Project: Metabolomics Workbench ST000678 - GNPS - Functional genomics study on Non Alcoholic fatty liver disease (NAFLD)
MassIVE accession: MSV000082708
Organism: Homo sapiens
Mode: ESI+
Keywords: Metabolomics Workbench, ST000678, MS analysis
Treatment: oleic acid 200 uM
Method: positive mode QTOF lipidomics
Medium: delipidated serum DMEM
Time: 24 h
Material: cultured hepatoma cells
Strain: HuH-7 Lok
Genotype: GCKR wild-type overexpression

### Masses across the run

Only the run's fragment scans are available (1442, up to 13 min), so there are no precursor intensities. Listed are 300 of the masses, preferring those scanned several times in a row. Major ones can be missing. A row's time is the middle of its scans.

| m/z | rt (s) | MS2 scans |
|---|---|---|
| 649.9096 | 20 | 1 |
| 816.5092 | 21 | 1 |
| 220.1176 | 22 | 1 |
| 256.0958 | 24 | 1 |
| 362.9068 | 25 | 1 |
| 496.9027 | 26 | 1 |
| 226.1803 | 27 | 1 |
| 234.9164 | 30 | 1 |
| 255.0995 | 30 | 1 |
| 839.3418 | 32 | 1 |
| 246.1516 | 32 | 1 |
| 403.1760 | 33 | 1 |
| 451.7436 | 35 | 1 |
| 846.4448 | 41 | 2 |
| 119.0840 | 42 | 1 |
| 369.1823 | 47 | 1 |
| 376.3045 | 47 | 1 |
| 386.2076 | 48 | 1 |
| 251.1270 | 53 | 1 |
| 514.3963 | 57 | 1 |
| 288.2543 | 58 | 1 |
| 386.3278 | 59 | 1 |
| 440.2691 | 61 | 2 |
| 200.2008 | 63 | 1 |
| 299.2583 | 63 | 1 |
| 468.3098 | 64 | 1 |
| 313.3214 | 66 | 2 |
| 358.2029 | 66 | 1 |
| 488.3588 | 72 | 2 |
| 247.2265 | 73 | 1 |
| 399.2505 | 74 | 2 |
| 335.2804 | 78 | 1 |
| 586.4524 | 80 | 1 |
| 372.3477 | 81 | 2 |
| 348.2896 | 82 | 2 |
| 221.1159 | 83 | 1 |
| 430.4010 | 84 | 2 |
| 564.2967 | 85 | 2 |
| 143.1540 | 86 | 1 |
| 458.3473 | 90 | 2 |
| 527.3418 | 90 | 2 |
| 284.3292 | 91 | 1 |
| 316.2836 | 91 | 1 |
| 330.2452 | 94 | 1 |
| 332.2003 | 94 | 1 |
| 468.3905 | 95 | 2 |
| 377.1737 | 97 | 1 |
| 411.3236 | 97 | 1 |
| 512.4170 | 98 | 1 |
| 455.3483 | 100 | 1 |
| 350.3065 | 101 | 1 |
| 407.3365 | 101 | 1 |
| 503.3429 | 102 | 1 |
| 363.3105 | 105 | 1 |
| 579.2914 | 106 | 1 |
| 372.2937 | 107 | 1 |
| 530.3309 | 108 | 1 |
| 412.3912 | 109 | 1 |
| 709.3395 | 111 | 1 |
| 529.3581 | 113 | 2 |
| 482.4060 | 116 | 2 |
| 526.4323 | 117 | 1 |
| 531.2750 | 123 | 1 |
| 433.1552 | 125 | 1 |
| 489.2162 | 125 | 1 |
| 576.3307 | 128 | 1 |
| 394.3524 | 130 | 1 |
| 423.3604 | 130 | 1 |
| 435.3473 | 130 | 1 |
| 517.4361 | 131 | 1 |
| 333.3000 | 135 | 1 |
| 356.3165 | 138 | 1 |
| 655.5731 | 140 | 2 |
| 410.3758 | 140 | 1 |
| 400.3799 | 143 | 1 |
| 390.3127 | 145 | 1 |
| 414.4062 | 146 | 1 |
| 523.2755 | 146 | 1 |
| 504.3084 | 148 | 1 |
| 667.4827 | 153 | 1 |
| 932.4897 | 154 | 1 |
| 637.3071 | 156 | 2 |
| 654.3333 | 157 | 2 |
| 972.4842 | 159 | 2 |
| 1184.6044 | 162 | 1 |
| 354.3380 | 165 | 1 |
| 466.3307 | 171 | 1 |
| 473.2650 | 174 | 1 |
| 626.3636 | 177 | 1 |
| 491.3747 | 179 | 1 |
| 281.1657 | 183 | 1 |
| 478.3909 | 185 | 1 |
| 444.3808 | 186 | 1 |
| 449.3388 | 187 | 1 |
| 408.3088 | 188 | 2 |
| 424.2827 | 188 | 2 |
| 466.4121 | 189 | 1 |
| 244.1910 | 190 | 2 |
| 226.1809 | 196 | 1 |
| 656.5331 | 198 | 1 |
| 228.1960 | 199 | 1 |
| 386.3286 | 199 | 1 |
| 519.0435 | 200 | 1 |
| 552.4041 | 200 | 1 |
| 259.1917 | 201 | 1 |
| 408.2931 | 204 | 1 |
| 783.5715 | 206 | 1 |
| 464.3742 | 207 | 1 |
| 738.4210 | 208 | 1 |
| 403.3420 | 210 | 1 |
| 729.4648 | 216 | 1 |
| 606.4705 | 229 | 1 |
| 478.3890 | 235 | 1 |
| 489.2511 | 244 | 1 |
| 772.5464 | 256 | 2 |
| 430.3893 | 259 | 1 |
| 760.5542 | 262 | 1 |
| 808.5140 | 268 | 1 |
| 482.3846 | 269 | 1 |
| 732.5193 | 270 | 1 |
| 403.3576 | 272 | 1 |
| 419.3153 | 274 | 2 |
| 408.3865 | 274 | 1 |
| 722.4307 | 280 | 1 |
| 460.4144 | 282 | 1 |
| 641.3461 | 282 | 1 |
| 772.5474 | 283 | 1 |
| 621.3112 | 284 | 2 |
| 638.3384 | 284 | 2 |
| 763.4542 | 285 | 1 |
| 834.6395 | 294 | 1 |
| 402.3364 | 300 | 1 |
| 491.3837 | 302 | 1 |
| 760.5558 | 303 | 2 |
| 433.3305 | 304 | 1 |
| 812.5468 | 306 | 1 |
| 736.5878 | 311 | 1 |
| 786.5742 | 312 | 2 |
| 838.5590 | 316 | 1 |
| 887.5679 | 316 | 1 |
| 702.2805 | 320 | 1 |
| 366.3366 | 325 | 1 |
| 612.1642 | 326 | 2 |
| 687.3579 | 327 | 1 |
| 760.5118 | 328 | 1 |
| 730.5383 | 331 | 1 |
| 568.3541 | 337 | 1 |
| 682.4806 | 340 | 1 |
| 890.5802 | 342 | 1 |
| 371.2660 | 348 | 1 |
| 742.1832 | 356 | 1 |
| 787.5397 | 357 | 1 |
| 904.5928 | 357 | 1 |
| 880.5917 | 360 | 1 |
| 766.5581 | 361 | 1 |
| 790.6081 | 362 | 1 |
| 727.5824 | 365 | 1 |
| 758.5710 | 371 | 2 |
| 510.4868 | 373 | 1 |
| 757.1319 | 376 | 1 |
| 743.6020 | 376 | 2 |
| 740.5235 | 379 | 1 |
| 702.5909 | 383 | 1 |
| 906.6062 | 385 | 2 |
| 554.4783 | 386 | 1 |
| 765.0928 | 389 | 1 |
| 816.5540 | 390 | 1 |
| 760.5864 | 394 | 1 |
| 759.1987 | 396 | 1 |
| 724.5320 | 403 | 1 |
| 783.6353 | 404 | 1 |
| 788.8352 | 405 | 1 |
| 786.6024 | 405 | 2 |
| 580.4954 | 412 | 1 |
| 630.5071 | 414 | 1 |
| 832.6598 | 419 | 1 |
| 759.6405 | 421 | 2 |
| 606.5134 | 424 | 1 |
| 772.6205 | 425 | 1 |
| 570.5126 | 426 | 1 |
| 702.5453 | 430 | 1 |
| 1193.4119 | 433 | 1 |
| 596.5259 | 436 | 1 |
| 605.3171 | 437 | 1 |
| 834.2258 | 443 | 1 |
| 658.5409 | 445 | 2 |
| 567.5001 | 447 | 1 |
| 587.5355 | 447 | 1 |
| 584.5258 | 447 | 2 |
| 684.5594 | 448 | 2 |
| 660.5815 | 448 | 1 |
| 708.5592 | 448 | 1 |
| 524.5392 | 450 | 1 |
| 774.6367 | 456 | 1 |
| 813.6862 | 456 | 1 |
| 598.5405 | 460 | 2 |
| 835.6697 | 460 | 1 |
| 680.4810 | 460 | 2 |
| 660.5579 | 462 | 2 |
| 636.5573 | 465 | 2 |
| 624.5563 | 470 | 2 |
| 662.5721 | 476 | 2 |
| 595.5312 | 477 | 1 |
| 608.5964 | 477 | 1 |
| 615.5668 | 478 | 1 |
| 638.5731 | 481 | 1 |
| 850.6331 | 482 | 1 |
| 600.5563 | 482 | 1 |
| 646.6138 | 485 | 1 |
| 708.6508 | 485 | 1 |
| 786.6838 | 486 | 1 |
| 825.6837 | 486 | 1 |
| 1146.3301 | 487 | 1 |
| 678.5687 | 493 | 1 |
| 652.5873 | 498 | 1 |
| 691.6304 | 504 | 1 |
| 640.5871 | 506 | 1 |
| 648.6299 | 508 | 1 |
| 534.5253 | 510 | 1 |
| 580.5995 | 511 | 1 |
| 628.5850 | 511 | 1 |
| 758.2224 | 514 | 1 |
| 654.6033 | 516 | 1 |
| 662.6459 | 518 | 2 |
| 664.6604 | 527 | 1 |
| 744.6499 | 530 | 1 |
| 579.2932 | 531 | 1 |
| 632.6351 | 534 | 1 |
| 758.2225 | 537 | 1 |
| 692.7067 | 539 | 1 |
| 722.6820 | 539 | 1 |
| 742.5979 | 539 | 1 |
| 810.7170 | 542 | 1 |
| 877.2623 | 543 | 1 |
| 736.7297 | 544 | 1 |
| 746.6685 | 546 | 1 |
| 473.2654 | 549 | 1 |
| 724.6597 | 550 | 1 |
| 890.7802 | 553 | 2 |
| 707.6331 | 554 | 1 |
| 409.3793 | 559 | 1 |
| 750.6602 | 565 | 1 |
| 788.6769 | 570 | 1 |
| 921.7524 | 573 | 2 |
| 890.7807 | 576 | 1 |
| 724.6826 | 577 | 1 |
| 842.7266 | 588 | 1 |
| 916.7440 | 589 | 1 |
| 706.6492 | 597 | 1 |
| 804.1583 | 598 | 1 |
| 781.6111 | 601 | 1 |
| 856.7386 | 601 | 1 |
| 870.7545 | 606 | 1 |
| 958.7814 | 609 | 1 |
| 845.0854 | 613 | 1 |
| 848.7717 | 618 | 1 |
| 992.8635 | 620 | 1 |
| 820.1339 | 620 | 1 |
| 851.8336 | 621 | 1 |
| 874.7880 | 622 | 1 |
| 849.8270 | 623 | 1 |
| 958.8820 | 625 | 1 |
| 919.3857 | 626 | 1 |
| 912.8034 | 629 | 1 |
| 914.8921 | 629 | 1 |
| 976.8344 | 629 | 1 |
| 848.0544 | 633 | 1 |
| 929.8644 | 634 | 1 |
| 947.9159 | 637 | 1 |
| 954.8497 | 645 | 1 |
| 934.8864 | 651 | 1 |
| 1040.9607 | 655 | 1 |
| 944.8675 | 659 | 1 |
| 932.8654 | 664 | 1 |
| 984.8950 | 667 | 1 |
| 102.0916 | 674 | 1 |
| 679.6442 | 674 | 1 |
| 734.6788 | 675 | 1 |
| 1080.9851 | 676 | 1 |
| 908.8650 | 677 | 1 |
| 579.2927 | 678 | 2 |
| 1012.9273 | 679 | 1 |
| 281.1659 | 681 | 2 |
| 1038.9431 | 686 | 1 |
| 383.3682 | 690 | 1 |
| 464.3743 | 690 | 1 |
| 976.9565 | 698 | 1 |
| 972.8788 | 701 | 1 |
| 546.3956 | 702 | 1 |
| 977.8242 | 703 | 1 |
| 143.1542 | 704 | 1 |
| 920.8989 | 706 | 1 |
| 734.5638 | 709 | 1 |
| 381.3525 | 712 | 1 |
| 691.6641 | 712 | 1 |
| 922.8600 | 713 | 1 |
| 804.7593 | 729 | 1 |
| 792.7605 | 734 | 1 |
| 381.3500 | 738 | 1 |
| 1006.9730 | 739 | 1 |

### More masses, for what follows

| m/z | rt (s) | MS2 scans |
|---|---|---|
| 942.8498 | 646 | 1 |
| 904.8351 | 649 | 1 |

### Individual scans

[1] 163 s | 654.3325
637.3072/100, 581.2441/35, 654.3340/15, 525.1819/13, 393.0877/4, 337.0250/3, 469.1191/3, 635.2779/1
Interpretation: [M+NH4]+ of C33H50O8P2; best candidate, uncertain: CC(C)(C)c1ccc(OP2(=O)OCC3(CO2)COP(=O)(Oc2ccc(C(C)(C)C)cc2C(C)(C)C)OC3)c(C(C)(C)C)c1. Confidence 0.63.
Peak formulas, by exact mass: 393.0877 C15H23O8P2+; 525.1819 C25H35O8P2+; 581.2441 C29H43O8P2+; 637.3072 C33H51O8P2+; 654.3340 precursor
Structure candidates for C33H50O8P2 [M+NH4]+, most likely first: CC(C)(C)c1ccc(OP2(=O)OCC3(CO2)COP(=O)(Oc2ccc(C(C)(C)C)cc2C(C)(C)C)OC3)c(C(C)(C)C)c1, p=0.63; not listed, p=0.37

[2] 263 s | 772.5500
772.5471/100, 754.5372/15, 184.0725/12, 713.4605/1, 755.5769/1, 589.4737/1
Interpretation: Likely the lipid PC 34:3;O (C42H78NO9P, [M+H]+). This ion alone may not settle the call. Confidence 0.72.
Peak formulas, by exact mass: 184.0725 C5H15NO4P+; 754.5372 C42H77NO8P+; 772.5471 precursor

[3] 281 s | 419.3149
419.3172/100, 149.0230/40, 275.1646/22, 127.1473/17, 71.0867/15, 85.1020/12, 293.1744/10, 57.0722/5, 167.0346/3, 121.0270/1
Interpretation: [M+H]+ of C26H42O4; probably Diisononyl phthalate, CC(C)CCCCCCOC(=O)c1ccccc1C(=O)OCCCCCCC(C)C or a near isomer. Confidence 0.76. Likely class: Benzene and substituted derivatives.
Peak formulas, by exact mass: 85.1020 C6H13+; 127.1473 C9H19+; 149.0230 C8H5O3+; 167.0346 C8H7O4+; 275.1646 C17H23O3+; 293.1744 C17H25O4+; 419.3172 precursor

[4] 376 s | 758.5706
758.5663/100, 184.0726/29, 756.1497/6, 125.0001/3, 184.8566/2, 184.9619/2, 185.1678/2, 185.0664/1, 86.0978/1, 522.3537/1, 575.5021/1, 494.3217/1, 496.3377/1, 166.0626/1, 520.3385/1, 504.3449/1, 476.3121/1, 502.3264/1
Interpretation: Lipid: PC 34:2 (C42H80NO8P, [M+H]+).
Peak formulas, by exact mass: 125.0001 C2H6O4P+; 184.0726 C5H15NO4P+; 758.5663 precursor

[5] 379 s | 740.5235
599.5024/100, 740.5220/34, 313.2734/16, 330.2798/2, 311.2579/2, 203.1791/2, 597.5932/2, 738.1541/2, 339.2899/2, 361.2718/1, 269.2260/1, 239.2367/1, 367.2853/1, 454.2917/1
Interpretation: [M+H]+ of PE 36:4, C41H74NO8P (rule-based lipid annotation).
Peak formulas, by exact mass: 313.2734 C19H37O3+; 599.5024 C39H67O4+; 740.5220 precursor

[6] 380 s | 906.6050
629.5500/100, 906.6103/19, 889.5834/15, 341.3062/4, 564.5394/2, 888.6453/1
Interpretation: PI 38:3, C47H85O13P, [M+NH4]+; phosphatidylinositol by its class-specific fragments.
Peak formulas, by exact mass: 629.5500 C41H73O4+; 889.5834 C47H86O13P+; 906.6103 precursor

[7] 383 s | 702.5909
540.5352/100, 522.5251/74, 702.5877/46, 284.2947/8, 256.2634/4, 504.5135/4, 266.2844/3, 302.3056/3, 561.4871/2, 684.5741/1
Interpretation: [M+H]+ of C40H79NO8. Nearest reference: HexCer 34:0;O2; the fit is partial. Only the total of carbons and double bonds is known. Compound class: hexosylceramide.
Peak formulas, by exact mass: 256.2634 C16H34NO+; 266.2844 C18H36N+; 284.2947 C18H38NO+; 504.5135 C34H66NO+; 522.5251 C34H68NO2+; 540.5352 C34H70NO3+; 702.5877 precursor

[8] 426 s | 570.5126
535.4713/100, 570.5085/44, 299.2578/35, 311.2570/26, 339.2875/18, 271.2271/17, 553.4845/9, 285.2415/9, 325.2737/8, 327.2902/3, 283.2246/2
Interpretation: Fragments are those of a diacylglycerol. Mass fits DG 31:1, C34H64O5, as [M+NH4]+.
Peak formulas, by exact mass: 271.2271 C16H31O3+; 285.2415 C17H33O3+; 299.2578 C18H35O3+; 311.2570 C19H35O3+; 325.2737 C20H37O3+; 339.2875 C21H39O3+; 535.4713 C34H63O4+; 553.4845 C34H65O5+; 570.5085 precursor

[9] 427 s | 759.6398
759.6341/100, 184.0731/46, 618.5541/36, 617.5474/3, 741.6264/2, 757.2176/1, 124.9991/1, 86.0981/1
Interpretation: [M+H]+ of SM 38:1;O2, C43H87N2O6P (rule-based lipid annotation).
Peak formulas, by exact mass: 184.0731 C5H15NO4P+; 741.6264 C43H86N2O5P+; 759.6341 precursor

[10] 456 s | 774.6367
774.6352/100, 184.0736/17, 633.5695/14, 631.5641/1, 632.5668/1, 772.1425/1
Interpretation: Level 3: PC O-36:1 | C44H88NO7P | [M+H]+.
Peak formulas, by exact mass: 184.0736 C5H15NO4P+; 631.5641 C41H75O4+; 774.6352 precursor

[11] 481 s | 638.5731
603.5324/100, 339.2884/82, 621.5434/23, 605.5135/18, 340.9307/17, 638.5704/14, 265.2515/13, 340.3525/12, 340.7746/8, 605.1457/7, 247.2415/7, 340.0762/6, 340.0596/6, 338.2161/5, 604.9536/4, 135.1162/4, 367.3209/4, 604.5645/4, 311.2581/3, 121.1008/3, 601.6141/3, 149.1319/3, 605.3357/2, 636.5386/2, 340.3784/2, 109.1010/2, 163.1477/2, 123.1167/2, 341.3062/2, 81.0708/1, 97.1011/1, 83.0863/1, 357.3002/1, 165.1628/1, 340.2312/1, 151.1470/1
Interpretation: Lipid: DG 18:1_18:1 (C39H72O5, [M+NH4]+). Chain lengths come from the fragments; sn-positions and double-bond positions are open.
Peak formulas, by exact mass: 135.1162 C10H15+; 247.2415 C18H31+; 265.2515 C18H33O+; 339.2884 C21H39O3+; 603.5324 C39H71O4+; 621.5434 C39H73O5+; 638.5704 precursor

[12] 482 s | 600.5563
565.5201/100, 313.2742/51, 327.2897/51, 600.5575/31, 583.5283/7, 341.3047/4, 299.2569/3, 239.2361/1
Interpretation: Fragments are those of a diacylglycerol. Mass fits DG 16:0_17:0, C36H70O5, as [M+NH4]+. The spectrum gives chain length, not branching or attachment site.
Peak formulas, by exact mass: 313.2742 C19H37O3+; 327.2897 C20H39O3+; 341.3047 C21H41O3+; 565.5201 C36H69O4+; 583.5283 C36H71O5+; 600.5575 precursor

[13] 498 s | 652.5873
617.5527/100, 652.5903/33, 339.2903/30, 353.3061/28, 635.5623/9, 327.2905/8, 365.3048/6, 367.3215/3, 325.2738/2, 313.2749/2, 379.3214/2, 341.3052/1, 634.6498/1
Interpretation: The fragments point to diacylglycerol: DG 18:1_19:1, C40H74O5, [M+NH4]+.
Peak formulas, by exact mass: 327.2905 C20H39O3+; 339.2903 C21H39O3+; 353.3061 C22H41O3+; 365.3048 C23H41O3+; 617.5527 C40H73O4+; 635.5623 C40H75O5+; 652.5903 precursor

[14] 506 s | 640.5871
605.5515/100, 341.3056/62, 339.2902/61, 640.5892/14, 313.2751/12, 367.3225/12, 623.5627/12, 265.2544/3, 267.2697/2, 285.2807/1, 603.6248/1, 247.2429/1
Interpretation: Fragments are those of a diacylglycerol. Mass fits DG 18:0_18:1, C39H74O5, as [M+NH4]+. Chain lengths come from the fragments; sn-positions and double-bond positions are open.
Peak formulas, by exact mass: 313.2751 C19H37O3+; 339.2902 C21H39O3+; 341.3056 C21H41O3+; 605.5515 C39H73O4+; 623.5627 C39H75O5+; 640.5892 precursor

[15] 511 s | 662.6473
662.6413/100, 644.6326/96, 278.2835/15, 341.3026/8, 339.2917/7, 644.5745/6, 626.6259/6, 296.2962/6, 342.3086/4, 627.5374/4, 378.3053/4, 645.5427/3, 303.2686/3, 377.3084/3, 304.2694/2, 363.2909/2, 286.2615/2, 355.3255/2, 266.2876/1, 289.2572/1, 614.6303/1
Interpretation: A weak lead: Cer 43:2;O2, C43H83NO3, [M+H]+. Confidence 0.57.
Peak formulas, by exact mass: 278.2835 C19H36N+; 296.2962 C19H38NO+; 626.6259 C43H80NO+; 644.6326 C43H82NO2+; 662.6413 precursor

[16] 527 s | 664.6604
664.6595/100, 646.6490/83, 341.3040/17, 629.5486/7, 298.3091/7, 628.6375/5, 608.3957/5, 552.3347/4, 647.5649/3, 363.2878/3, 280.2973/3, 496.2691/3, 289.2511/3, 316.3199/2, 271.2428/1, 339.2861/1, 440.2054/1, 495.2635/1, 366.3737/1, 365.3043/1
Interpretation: A weak lead: Cer 43:1;O2, C43H85NO3, [M+H]+. Confidence 0.53.
Peak formulas, by exact mass: 298.3091 C19H40NO+; 341.3040 C21H41O3+; 628.6375 C43H82NO+; 646.6490 C43H84NO2+; 664.6595 precursor

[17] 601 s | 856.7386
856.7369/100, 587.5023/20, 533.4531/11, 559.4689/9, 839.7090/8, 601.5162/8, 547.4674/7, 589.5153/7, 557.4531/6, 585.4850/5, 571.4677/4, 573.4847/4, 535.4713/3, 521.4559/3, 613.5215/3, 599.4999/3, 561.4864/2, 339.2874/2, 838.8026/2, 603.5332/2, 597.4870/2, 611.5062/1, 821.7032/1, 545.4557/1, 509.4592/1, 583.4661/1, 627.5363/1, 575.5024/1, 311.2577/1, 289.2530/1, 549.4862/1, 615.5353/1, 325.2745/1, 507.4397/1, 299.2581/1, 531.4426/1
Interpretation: Level 3: TG 51:5 | C54H94O6 | [M+NH4]+.
Peak formulas, by exact mass: 289.2530 C20H33O+; 311.2577 C19H35O3+; 339.2874 C21H39O3+; 521.4559 C33H61O4+; 533.4531 C34H61O4+; 535.4713 C34H63O4+; 545.4557 C35H61O4+; 549.4862 C35H65O4+; 557.4531 C36H61O4+; 559.4689 C36H63O4+; 561.4864 C36H65O4+; 573.4847 C37H65O4+; 575.5024 C37H67O4+; 585.4850 C38H65O4+; 587.5023 C38H67O4+; 589.5153 C38H69O4+; 597.4870 C39H65O4+; 599.4999 C39H67O4+; 601.5162 C39H69O4+; 603.5332 C39H71O4+; 611.5062 C40H67O4+; 613.5215 C40H69O4+; 627.5363 C41H71O4+; 821.7032 C54H93O5+; 839.7090 C54H95O6+; 856.7369 precursor

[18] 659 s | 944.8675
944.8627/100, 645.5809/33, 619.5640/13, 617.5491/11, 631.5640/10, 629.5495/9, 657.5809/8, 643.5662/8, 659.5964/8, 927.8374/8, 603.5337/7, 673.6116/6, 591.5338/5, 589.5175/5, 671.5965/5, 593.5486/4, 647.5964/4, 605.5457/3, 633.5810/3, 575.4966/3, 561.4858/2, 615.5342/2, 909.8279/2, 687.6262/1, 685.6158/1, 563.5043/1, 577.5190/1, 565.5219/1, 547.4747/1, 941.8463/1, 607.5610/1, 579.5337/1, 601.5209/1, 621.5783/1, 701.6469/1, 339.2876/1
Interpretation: triacylglycerol; TG 57:3; C60H110O6; [M+NH4]+.
Peak formulas, by exact mass: 561.4858 C36H65O4+; 589.5175 C38H69O4+; 591.5338 C38H71O4+; 593.5486 C38H73O4+; 603.5337 C39H71O4+; 615.5342 C40H71O4+; 617.5491 C40H73O4+; 619.5640 C40H75O4+; 629.5495 C41H73O4+; 631.5640 C41H75O4+; 633.5810 C41H77O4+; 643.5662 C42H75O4+; 645.5809 C42H77O4+; 647.5964 C42H79O4+; 657.5809 C43H77O4+; 659.5964 C43H79O4+; 671.5965 C44H79O4+; 673.6116 C44H81O4+; 687.6262 C45H83O4+; 909.8279 C60H109O5+; 927.8374 C60H111O6+; 944.8627 precursor

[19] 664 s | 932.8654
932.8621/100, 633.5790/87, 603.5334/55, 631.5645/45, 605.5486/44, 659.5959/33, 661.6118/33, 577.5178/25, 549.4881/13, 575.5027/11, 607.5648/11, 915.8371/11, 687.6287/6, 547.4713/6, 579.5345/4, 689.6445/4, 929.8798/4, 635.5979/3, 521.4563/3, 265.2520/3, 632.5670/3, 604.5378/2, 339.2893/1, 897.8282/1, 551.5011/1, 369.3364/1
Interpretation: Level 3: TG 56:2 | C59H110O6 | [M+NH4]+.
Peak formulas, by exact mass: 547.4713 C35H63O4+; 549.4881 C35H65O4+; 575.5027 C37H67O4+; 577.5178 C37H69O4+; 579.5345 C37H71O4+; 603.5334 C39H71O4+; 605.5486 C39H73O4+; 607.5648 C39H75O4+; 631.5645 C41H75O4+; 633.5790 C41H77O4+; 659.5959 C43H79O4+; 661.6118 C43H81O4+; 687.6287 C45H83O4+; 689.6445 C45H85O4+; 915.8371 C59H111O6+; 932.8621 precursor

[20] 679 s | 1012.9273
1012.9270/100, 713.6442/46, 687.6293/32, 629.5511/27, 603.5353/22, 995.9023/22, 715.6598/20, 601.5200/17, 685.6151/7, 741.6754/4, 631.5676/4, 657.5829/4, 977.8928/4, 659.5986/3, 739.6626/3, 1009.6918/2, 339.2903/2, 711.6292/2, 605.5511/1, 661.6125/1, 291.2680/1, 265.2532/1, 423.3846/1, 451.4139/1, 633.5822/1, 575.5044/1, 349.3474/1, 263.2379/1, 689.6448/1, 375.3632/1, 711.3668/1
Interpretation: Lipid: TG 62:4 (C65H118O6, [M+NH4]+). Only the total of carbons and double bonds is known.
Peak formulas, by exact mass: 339.2903 C21H39O3+; 601.5200 C39H69O4+; 603.5353 C39H71O4+; 629.5511 C41H73O4+; 631.5676 C41H75O4+; 657.5829 C43H77O4+; 659.5986 C43H79O4+; 685.6151 C45H81O4+; 687.6293 C45H83O4+; 713.6442 C47H85O4+; 715.6598 C47H87O4+; 739.6626 C49H87O4+; 741.6754 C49H89O4+; 977.8928 C65H117O5+; 995.9023 C65H119O6+; 1012.9270 precursor

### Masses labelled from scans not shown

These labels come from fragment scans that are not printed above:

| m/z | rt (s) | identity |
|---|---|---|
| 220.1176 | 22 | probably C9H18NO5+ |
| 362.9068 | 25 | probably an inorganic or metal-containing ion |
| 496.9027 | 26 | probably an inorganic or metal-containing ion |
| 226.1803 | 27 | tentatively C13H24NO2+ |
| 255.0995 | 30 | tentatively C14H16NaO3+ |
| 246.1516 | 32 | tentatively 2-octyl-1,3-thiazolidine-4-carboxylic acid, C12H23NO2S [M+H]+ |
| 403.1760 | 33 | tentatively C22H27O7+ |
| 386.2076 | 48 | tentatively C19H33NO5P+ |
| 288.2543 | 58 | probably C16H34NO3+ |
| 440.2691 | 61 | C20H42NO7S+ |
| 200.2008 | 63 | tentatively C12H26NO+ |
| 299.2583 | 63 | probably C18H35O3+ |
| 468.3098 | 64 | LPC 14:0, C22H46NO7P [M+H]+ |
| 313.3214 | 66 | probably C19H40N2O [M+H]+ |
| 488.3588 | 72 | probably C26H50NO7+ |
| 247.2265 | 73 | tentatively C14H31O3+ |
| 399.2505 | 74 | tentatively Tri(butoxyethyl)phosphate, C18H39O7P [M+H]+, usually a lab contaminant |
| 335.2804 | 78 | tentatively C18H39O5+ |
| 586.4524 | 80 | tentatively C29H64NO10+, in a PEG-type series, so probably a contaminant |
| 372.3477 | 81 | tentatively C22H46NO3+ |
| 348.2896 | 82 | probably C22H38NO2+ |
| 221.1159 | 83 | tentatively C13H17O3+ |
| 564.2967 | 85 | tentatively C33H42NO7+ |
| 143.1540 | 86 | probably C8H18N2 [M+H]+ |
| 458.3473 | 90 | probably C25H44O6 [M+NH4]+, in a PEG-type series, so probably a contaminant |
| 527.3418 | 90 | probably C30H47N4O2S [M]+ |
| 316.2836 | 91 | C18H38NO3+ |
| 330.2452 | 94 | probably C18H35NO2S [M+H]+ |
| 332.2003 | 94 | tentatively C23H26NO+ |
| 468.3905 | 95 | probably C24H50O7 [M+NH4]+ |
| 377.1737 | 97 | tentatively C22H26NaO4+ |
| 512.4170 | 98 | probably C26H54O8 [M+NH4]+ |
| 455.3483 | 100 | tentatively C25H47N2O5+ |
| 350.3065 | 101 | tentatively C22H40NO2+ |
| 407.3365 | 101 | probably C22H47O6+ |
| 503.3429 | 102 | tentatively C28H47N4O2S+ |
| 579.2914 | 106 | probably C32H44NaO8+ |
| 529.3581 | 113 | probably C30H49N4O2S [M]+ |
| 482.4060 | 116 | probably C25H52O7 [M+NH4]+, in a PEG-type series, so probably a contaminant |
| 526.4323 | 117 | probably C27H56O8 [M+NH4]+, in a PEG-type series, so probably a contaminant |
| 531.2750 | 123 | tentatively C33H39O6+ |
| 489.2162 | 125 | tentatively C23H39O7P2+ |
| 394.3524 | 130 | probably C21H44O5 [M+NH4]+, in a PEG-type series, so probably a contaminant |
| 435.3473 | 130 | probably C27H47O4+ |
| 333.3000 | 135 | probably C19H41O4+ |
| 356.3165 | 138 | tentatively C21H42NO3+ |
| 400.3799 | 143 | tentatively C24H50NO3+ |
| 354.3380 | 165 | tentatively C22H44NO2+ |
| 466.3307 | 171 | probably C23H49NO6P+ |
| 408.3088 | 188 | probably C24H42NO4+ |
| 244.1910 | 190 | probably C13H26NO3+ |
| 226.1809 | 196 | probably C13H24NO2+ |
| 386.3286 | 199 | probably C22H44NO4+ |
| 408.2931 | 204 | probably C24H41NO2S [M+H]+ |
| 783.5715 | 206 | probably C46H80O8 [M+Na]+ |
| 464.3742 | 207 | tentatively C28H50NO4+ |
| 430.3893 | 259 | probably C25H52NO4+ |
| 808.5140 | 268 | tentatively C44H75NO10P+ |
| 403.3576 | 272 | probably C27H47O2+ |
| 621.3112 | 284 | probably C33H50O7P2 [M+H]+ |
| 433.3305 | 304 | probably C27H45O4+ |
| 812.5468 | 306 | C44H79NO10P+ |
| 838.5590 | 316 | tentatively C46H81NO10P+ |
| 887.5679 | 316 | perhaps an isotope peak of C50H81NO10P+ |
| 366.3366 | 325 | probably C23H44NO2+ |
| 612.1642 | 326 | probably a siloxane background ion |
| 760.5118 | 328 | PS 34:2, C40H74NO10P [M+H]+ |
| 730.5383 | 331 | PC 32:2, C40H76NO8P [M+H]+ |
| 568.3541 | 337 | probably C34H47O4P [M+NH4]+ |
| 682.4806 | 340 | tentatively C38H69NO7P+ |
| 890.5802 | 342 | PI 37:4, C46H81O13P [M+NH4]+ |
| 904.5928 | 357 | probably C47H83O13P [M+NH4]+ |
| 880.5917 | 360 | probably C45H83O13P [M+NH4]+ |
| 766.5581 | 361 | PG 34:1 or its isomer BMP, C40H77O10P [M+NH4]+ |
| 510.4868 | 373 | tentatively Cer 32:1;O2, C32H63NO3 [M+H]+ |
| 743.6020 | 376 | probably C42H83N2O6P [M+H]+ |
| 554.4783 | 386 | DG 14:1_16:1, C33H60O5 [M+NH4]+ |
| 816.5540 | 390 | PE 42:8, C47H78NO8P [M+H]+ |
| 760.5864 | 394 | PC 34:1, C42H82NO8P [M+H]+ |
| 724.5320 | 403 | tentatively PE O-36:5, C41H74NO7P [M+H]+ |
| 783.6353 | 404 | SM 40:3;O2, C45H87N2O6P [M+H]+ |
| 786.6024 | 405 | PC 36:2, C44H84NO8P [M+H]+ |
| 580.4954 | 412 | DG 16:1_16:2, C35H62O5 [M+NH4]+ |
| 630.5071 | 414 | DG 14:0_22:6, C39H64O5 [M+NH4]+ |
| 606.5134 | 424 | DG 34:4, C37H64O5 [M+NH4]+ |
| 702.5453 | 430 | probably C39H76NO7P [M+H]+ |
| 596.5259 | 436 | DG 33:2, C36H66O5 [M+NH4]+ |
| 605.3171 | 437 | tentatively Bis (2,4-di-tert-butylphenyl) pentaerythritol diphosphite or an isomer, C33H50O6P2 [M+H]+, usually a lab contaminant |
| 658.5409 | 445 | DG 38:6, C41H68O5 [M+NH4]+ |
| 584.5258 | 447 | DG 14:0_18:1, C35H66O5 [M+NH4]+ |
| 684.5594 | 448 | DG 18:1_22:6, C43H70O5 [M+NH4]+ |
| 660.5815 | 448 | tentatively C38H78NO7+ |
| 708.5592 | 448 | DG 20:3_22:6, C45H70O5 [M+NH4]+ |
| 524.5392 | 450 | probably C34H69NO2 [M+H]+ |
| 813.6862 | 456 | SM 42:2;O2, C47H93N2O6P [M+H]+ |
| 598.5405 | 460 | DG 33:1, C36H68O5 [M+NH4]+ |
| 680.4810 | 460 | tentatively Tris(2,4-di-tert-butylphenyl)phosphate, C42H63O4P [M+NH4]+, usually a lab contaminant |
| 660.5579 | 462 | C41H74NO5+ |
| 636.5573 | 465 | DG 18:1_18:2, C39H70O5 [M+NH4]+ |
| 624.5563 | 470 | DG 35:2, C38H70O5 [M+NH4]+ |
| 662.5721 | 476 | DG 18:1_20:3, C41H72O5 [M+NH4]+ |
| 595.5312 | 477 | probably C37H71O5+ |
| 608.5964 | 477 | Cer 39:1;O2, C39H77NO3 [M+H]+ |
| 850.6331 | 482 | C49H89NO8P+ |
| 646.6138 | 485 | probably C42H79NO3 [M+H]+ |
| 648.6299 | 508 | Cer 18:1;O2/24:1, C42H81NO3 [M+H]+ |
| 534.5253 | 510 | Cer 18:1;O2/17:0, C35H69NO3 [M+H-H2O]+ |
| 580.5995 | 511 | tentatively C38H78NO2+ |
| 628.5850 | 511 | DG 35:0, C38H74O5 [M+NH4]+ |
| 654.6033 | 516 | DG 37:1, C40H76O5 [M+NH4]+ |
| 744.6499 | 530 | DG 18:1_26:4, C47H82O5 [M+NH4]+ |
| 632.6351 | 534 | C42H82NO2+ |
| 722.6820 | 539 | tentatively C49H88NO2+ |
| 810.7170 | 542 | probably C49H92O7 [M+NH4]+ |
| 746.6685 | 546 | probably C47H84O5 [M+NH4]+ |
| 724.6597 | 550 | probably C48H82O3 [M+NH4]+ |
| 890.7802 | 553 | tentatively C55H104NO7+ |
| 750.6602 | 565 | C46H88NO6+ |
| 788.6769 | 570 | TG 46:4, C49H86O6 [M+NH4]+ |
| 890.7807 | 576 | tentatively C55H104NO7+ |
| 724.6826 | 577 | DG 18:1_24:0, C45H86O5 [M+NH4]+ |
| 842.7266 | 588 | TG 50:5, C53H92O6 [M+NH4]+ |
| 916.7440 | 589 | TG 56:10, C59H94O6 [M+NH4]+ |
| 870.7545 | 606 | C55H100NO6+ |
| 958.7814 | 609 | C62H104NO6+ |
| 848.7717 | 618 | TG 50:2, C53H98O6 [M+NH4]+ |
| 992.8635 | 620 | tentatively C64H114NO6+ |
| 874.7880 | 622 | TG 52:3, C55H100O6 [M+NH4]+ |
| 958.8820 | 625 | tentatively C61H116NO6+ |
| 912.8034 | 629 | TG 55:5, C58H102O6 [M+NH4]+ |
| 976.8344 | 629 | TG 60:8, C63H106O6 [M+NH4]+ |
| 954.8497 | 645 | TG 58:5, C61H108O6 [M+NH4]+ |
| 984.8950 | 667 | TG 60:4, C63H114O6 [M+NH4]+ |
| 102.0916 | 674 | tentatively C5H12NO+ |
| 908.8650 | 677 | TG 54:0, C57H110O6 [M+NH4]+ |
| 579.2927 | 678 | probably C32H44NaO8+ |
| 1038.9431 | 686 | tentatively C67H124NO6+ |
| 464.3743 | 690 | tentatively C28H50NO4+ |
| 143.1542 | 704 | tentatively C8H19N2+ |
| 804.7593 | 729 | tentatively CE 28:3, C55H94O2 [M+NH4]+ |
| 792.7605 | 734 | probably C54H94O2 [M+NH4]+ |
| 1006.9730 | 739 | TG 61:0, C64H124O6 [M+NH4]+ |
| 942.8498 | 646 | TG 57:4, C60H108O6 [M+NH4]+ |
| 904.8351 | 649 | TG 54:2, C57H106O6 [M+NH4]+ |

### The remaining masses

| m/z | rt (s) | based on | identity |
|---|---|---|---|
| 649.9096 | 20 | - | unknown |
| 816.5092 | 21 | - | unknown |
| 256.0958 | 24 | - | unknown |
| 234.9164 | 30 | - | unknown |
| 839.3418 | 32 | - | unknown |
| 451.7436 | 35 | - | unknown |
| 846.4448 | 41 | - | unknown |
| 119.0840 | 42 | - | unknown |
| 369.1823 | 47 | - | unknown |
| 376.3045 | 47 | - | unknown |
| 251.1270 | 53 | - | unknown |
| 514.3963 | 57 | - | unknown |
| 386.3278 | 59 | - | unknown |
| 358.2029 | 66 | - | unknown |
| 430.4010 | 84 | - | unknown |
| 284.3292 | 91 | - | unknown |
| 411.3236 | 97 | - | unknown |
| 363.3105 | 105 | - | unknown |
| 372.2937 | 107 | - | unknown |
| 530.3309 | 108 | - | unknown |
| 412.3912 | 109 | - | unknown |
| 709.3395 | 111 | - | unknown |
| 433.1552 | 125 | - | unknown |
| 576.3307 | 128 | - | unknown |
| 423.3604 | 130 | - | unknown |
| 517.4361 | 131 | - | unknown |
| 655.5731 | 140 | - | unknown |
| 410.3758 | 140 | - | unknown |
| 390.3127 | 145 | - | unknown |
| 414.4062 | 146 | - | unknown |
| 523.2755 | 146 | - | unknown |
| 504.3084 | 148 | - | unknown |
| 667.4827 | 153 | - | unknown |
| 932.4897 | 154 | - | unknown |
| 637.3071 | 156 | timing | probably [M+H]+ of the molecule that gives 654.3333 (C33H50O8P2), usually a lab contaminant |
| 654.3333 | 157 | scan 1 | tentatively CC(C)(C)c1ccc(OP2(=O)OCC3(CO2)COP(=O)(Oc2ccc(C(C)(C)C)cc2C(C)(C)C)OC3)c(C(C)(C)C)c1, C33H50O8P2 [M+NH4]+, usually a lab contaminant |
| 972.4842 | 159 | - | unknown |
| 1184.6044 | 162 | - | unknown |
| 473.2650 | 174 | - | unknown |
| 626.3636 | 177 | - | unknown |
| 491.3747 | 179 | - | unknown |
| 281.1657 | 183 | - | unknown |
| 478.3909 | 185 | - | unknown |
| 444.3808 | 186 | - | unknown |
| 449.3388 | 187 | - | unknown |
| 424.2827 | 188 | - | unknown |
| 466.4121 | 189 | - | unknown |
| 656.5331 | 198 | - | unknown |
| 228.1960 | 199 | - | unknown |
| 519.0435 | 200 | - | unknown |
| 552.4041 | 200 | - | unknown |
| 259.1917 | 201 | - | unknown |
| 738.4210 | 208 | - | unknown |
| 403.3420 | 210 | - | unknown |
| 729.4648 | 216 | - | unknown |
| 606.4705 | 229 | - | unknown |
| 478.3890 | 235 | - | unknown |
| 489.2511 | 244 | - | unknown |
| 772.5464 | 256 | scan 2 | likely PC 34:3;O, C42H78NO9P [M+H]+ |
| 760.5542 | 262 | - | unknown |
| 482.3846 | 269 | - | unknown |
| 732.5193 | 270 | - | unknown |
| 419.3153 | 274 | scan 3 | likely Diisononyl phthalate or an isomer, C26H42O4 [M+H]+, usually a lab contaminant |
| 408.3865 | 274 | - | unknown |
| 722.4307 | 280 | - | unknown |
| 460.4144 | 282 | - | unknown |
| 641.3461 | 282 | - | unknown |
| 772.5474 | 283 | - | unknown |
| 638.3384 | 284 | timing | probably [M+NH4]+ of the molecule that gives 621.3112 (C33H50O7P2) |
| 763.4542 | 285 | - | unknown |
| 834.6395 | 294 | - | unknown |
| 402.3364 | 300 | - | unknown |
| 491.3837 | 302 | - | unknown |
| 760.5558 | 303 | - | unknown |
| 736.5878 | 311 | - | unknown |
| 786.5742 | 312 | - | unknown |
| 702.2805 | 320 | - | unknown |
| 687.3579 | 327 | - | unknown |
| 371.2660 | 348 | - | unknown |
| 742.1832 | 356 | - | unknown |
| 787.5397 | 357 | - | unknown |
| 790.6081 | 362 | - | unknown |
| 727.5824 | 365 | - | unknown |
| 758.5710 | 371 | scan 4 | PC 34:2, C42H80NO8P [M+H]+ |
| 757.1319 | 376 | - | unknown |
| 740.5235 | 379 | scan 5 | PE 36:4, C41H74NO8P [M+H]+ |
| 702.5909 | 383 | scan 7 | tentatively HexCer 34:0;O2 or an isomer, C40H79NO8 [M+H]+ |
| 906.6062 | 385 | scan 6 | PI 38:3, C47H85O13P [M+NH4]+ |
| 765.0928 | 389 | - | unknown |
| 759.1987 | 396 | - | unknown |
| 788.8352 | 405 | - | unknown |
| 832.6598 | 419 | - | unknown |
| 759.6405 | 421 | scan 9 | SM 38:1;O2, C43H87N2O6P [M+H]+ |
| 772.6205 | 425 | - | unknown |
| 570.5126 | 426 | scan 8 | DG 31:1, C34H64O5 [M+NH4]+ |
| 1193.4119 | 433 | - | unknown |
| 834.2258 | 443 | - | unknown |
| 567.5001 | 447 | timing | probably [M+H]+ of the molecule that gives 584.5258 (DG 14:0_18:1) |
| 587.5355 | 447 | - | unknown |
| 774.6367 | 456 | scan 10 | PC O-36:1, C44H88NO7P [M+H]+ |
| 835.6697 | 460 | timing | probably [M+Na]+ of the molecule that gives 813.6862 (SM 42:2;O2) |
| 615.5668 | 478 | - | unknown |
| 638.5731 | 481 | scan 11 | DG 18:1_18:1, C39H72O5 [M+NH4]+ |
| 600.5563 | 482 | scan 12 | DG 16:0_17:0, C36H70O5 [M+NH4]+ |
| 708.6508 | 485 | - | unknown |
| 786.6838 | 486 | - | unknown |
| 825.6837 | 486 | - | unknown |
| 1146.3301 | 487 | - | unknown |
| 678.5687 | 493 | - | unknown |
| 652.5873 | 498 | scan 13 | DG 18:1_19:1, C40H74O5 [M+NH4]+ |
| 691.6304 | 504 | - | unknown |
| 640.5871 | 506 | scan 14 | DG 18:0_18:1, C39H74O5 [M+NH4]+ |
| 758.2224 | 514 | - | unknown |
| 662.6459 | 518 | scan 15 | tentatively Cer 43:2;O2, C43H83NO3 [M+H]+ |
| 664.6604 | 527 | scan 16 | tentatively Cer 43:1;O2, C43H85NO3 [M+H]+ |
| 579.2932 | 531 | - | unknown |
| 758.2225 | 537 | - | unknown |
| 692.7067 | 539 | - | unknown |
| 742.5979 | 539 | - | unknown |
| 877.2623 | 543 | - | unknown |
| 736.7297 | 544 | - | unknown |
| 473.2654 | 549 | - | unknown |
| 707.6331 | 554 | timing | probably [M+H]+ of the molecule that gives 724.6597 (C48H82O3) |
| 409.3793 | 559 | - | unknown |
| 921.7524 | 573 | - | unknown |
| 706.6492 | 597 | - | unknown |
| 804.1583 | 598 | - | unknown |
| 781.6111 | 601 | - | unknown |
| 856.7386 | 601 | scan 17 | TG 51:5, C54H94O6 [M+NH4]+ |
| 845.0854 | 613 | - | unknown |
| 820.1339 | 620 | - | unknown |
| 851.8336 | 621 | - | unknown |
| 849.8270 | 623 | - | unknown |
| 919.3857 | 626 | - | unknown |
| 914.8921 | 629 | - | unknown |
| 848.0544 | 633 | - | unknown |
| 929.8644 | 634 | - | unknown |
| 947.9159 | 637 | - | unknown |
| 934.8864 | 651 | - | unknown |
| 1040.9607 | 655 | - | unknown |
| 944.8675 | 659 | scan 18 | TG 57:3, C60H110O6 [M+NH4]+ |
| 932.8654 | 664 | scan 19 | TG 56:2, C59H110O6 [M+NH4]+ |
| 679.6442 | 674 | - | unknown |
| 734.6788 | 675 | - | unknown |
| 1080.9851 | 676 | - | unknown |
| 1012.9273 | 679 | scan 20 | TG 62:4, C65H118O6 [M+NH4]+ |
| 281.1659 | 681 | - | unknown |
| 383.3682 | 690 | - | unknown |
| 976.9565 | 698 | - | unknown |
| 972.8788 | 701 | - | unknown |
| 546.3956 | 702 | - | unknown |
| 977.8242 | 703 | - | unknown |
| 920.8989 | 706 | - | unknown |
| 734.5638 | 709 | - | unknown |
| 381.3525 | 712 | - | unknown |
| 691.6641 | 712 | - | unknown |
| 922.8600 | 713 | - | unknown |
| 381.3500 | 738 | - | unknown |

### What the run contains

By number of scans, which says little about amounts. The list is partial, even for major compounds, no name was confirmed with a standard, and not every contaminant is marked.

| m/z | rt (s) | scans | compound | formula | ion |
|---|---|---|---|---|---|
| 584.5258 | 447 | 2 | DG 14:0_18:1 | C35H66O5 | [M+NH4]+ |
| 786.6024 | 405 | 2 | PC 36:2 | C44H84NO8P | [M+H]+ |
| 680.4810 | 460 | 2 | tentatively Tris(2,4-di-tert-butylphenyl)phosphate, usually a lab contaminant | C42H63O4P | [M+NH4]+ |
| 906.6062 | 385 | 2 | PI 38:3 | C47H85O13P | [M+NH4]+ |
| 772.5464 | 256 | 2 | likely PC 34:3;O | C42H78NO9P | [M+H]+ |
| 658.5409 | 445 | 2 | DG 38:6 | C41H68O5 | [M+NH4]+ |
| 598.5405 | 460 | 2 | DG 33:1 | C36H68O5 | [M+NH4]+ |
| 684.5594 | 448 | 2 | DG 18:1_22:6 | C43H70O5 | [M+NH4]+ |
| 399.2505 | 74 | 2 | tentatively Tri(butoxyethyl)phosphate, usually a lab contaminant | C18H39O7P | [M+H]+ |
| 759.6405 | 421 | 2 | SM 38:1;O2 | C43H87N2O6P | [M+H]+ |
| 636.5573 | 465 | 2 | DG 18:1_18:2 | C39H70O5 | [M+NH4]+ |
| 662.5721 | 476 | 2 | DG 18:1_20:3 | C41H72O5 | [M+NH4]+ |
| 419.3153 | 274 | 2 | likely Diisononyl phthalate or an isomer, usually a lab contaminant | C26H42O4 | [M+H]+ |
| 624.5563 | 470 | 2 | DG 35:2 | C38H70O5 | [M+NH4]+ |
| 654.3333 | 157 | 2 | tentatively CC(C)(C)c1ccc(OP2(=O)OCC3(CO2)COP(=O)(Oc2ccc(C(C)(C)C)cc2C(C)(C)C)OC3)c(C(C)(C)C)c1, usually a lab contaminant | C33H50O8P2 | [M+NH4]+ |
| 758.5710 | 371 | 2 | PC 34:2 | C42H80NO8P | [M+H]+ |
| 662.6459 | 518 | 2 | tentatively Cer 43:2;O2 | C43H83NO3 | [M+H]+ |
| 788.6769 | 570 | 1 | TG 46:4 | C49H86O6 | [M+NH4]+ |
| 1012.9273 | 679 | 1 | TG 62:4 | C65H118O6 | [M+NH4]+ |
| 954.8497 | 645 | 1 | TG 58:5 | C61H108O6 | [M+NH4]+ |
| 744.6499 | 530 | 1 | DG 18:1_26:4 | C47H82O5 | [M+NH4]+ |
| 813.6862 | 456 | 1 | SM 42:2;O2 | C47H93N2O6P | [M+H]+ |
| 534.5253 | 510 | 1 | Cer 18:1;O2/17:0 | C35H69NO3 | [M+H-H2O]+ |
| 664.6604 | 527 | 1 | tentatively Cer 43:1;O2 | C43H85NO3 | [M+H]+ |
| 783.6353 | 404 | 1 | SM 40:3;O2 | C45H87N2O6P | [M+H]+ |
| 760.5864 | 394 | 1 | PC 34:1 | C42H82NO8P | [M+H]+ |
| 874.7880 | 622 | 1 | TG 52:3 | C55H100O6 | [M+NH4]+ |
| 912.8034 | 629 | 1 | TG 55:5 | C58H102O6 | [M+NH4]+ |
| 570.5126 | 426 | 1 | DG 31:1 | C34H64O5 | [M+NH4]+ |
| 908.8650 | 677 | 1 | TG 54:0 | C57H110O6 | [M+NH4]+ |
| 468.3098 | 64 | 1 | LPC 14:0 | C22H46NO7P | [M+H]+ |
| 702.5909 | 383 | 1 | tentatively HexCer 34:0;O2 or an isomer | C40H79NO8 | [M+H]+ |
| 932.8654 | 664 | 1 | TG 56:2 | C59H110O6 | [M+NH4]+ |
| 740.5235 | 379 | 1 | PE 36:4 | C41H74NO8P | [M+H]+ |
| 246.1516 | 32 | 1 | tentatively 2-octyl-1,3-thiazolidine-4-carboxylic acid | C12H23NO2S | [M+H]+ |
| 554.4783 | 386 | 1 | DG 14:1_16:1 | C33H60O5 | [M+NH4]+ |
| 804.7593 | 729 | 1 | tentatively CE 28:3 | C55H94O2 | [M+NH4]+ |
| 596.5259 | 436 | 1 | DG 33:2 | C36H66O5 | [M+NH4]+ |
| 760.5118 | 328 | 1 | PS 34:2 | C40H74NO10P | [M+H]+ |
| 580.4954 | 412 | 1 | DG 16:1_16:2 | C35H62O5 | [M+NH4]+ |
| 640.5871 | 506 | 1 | DG 18:0_18:1 | C39H74O5 | [M+NH4]+ |
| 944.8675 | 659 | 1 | TG 57:3 | C60H110O6 | [M+NH4]+ |
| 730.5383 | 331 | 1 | PC 32:2 | C40H76NO8P | [M+H]+ |
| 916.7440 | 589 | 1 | TG 56:10 | C59H94O6 | [M+NH4]+ |
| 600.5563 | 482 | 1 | DG 16:0_17:0 | C36H70O5 | [M+NH4]+ |
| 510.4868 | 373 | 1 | tentatively Cer 32:1;O2 | C32H63NO3 | [M+H]+ |
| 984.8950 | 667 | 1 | TG 60:4 | C63H114O6 | [M+NH4]+ |
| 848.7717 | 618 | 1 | TG 50:2 | C53H98O6 | [M+NH4]+ |
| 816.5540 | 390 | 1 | PE 42:8 | C47H78NO8P | [M+H]+ |
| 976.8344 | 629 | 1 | TG 60:8 | C63H106O6 | [M+NH4]+ |
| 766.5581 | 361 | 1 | PG 34:1 or its isomer BMP | C40H77O10P | [M+NH4]+ |
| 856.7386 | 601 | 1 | TG 51:5 | C54H94O6 | [M+NH4]+ |
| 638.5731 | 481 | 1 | DG 18:1_18:1 | C39H72O5 | [M+NH4]+ |
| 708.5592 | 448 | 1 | DG 20:3_22:6 | C45H70O5 | [M+NH4]+ |
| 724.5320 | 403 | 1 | tentatively PE O-36:5 | C41H74NO7P | [M+H]+ |
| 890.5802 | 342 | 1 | PI 37:4 | C46H81O13P | [M+NH4]+ |
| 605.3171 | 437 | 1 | tentatively Bis (2,4-di-tert-butylphenyl) pentaerythritol diphosphite or an isomer, usually a lab contaminant | C33H50O6P2 | [M+H]+ |
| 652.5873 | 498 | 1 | DG 18:1_19:1 | C40H74O5 | [M+NH4]+ |
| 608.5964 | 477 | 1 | Cer 39:1;O2 | C39H77NO3 | [M+H]+ |
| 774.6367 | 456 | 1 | PC O-36:1 | C44H88NO7P | [M+H]+ |
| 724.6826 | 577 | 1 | DG 18:1_24:0 | C45H86O5 | [M+NH4]+ |
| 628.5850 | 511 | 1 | DG 35:0 | C38H74O5 | [M+NH4]+ |
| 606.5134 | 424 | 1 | DG 34:4 | C37H64O5 | [M+NH4]+ |
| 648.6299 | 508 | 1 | Cer 18:1;O2/24:1 | C42H81NO3 | [M+H]+ |
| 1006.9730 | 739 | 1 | TG 61:0 | C64H124O6 | [M+NH4]+ |
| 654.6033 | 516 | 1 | DG 37:1 | C40H76O5 | [M+NH4]+ |
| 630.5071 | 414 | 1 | DG 14:0_22:6 | C39H64O5 | [M+NH4]+ |
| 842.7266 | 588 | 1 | TG 50:5 | C53H92O6 | [M+NH4]+ |
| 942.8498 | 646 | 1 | TG 57:4 | C60H108O6 | [M+NH4]+ |
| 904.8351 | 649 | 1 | TG 54:2 | C57H106O6 | [M+NH4]+ |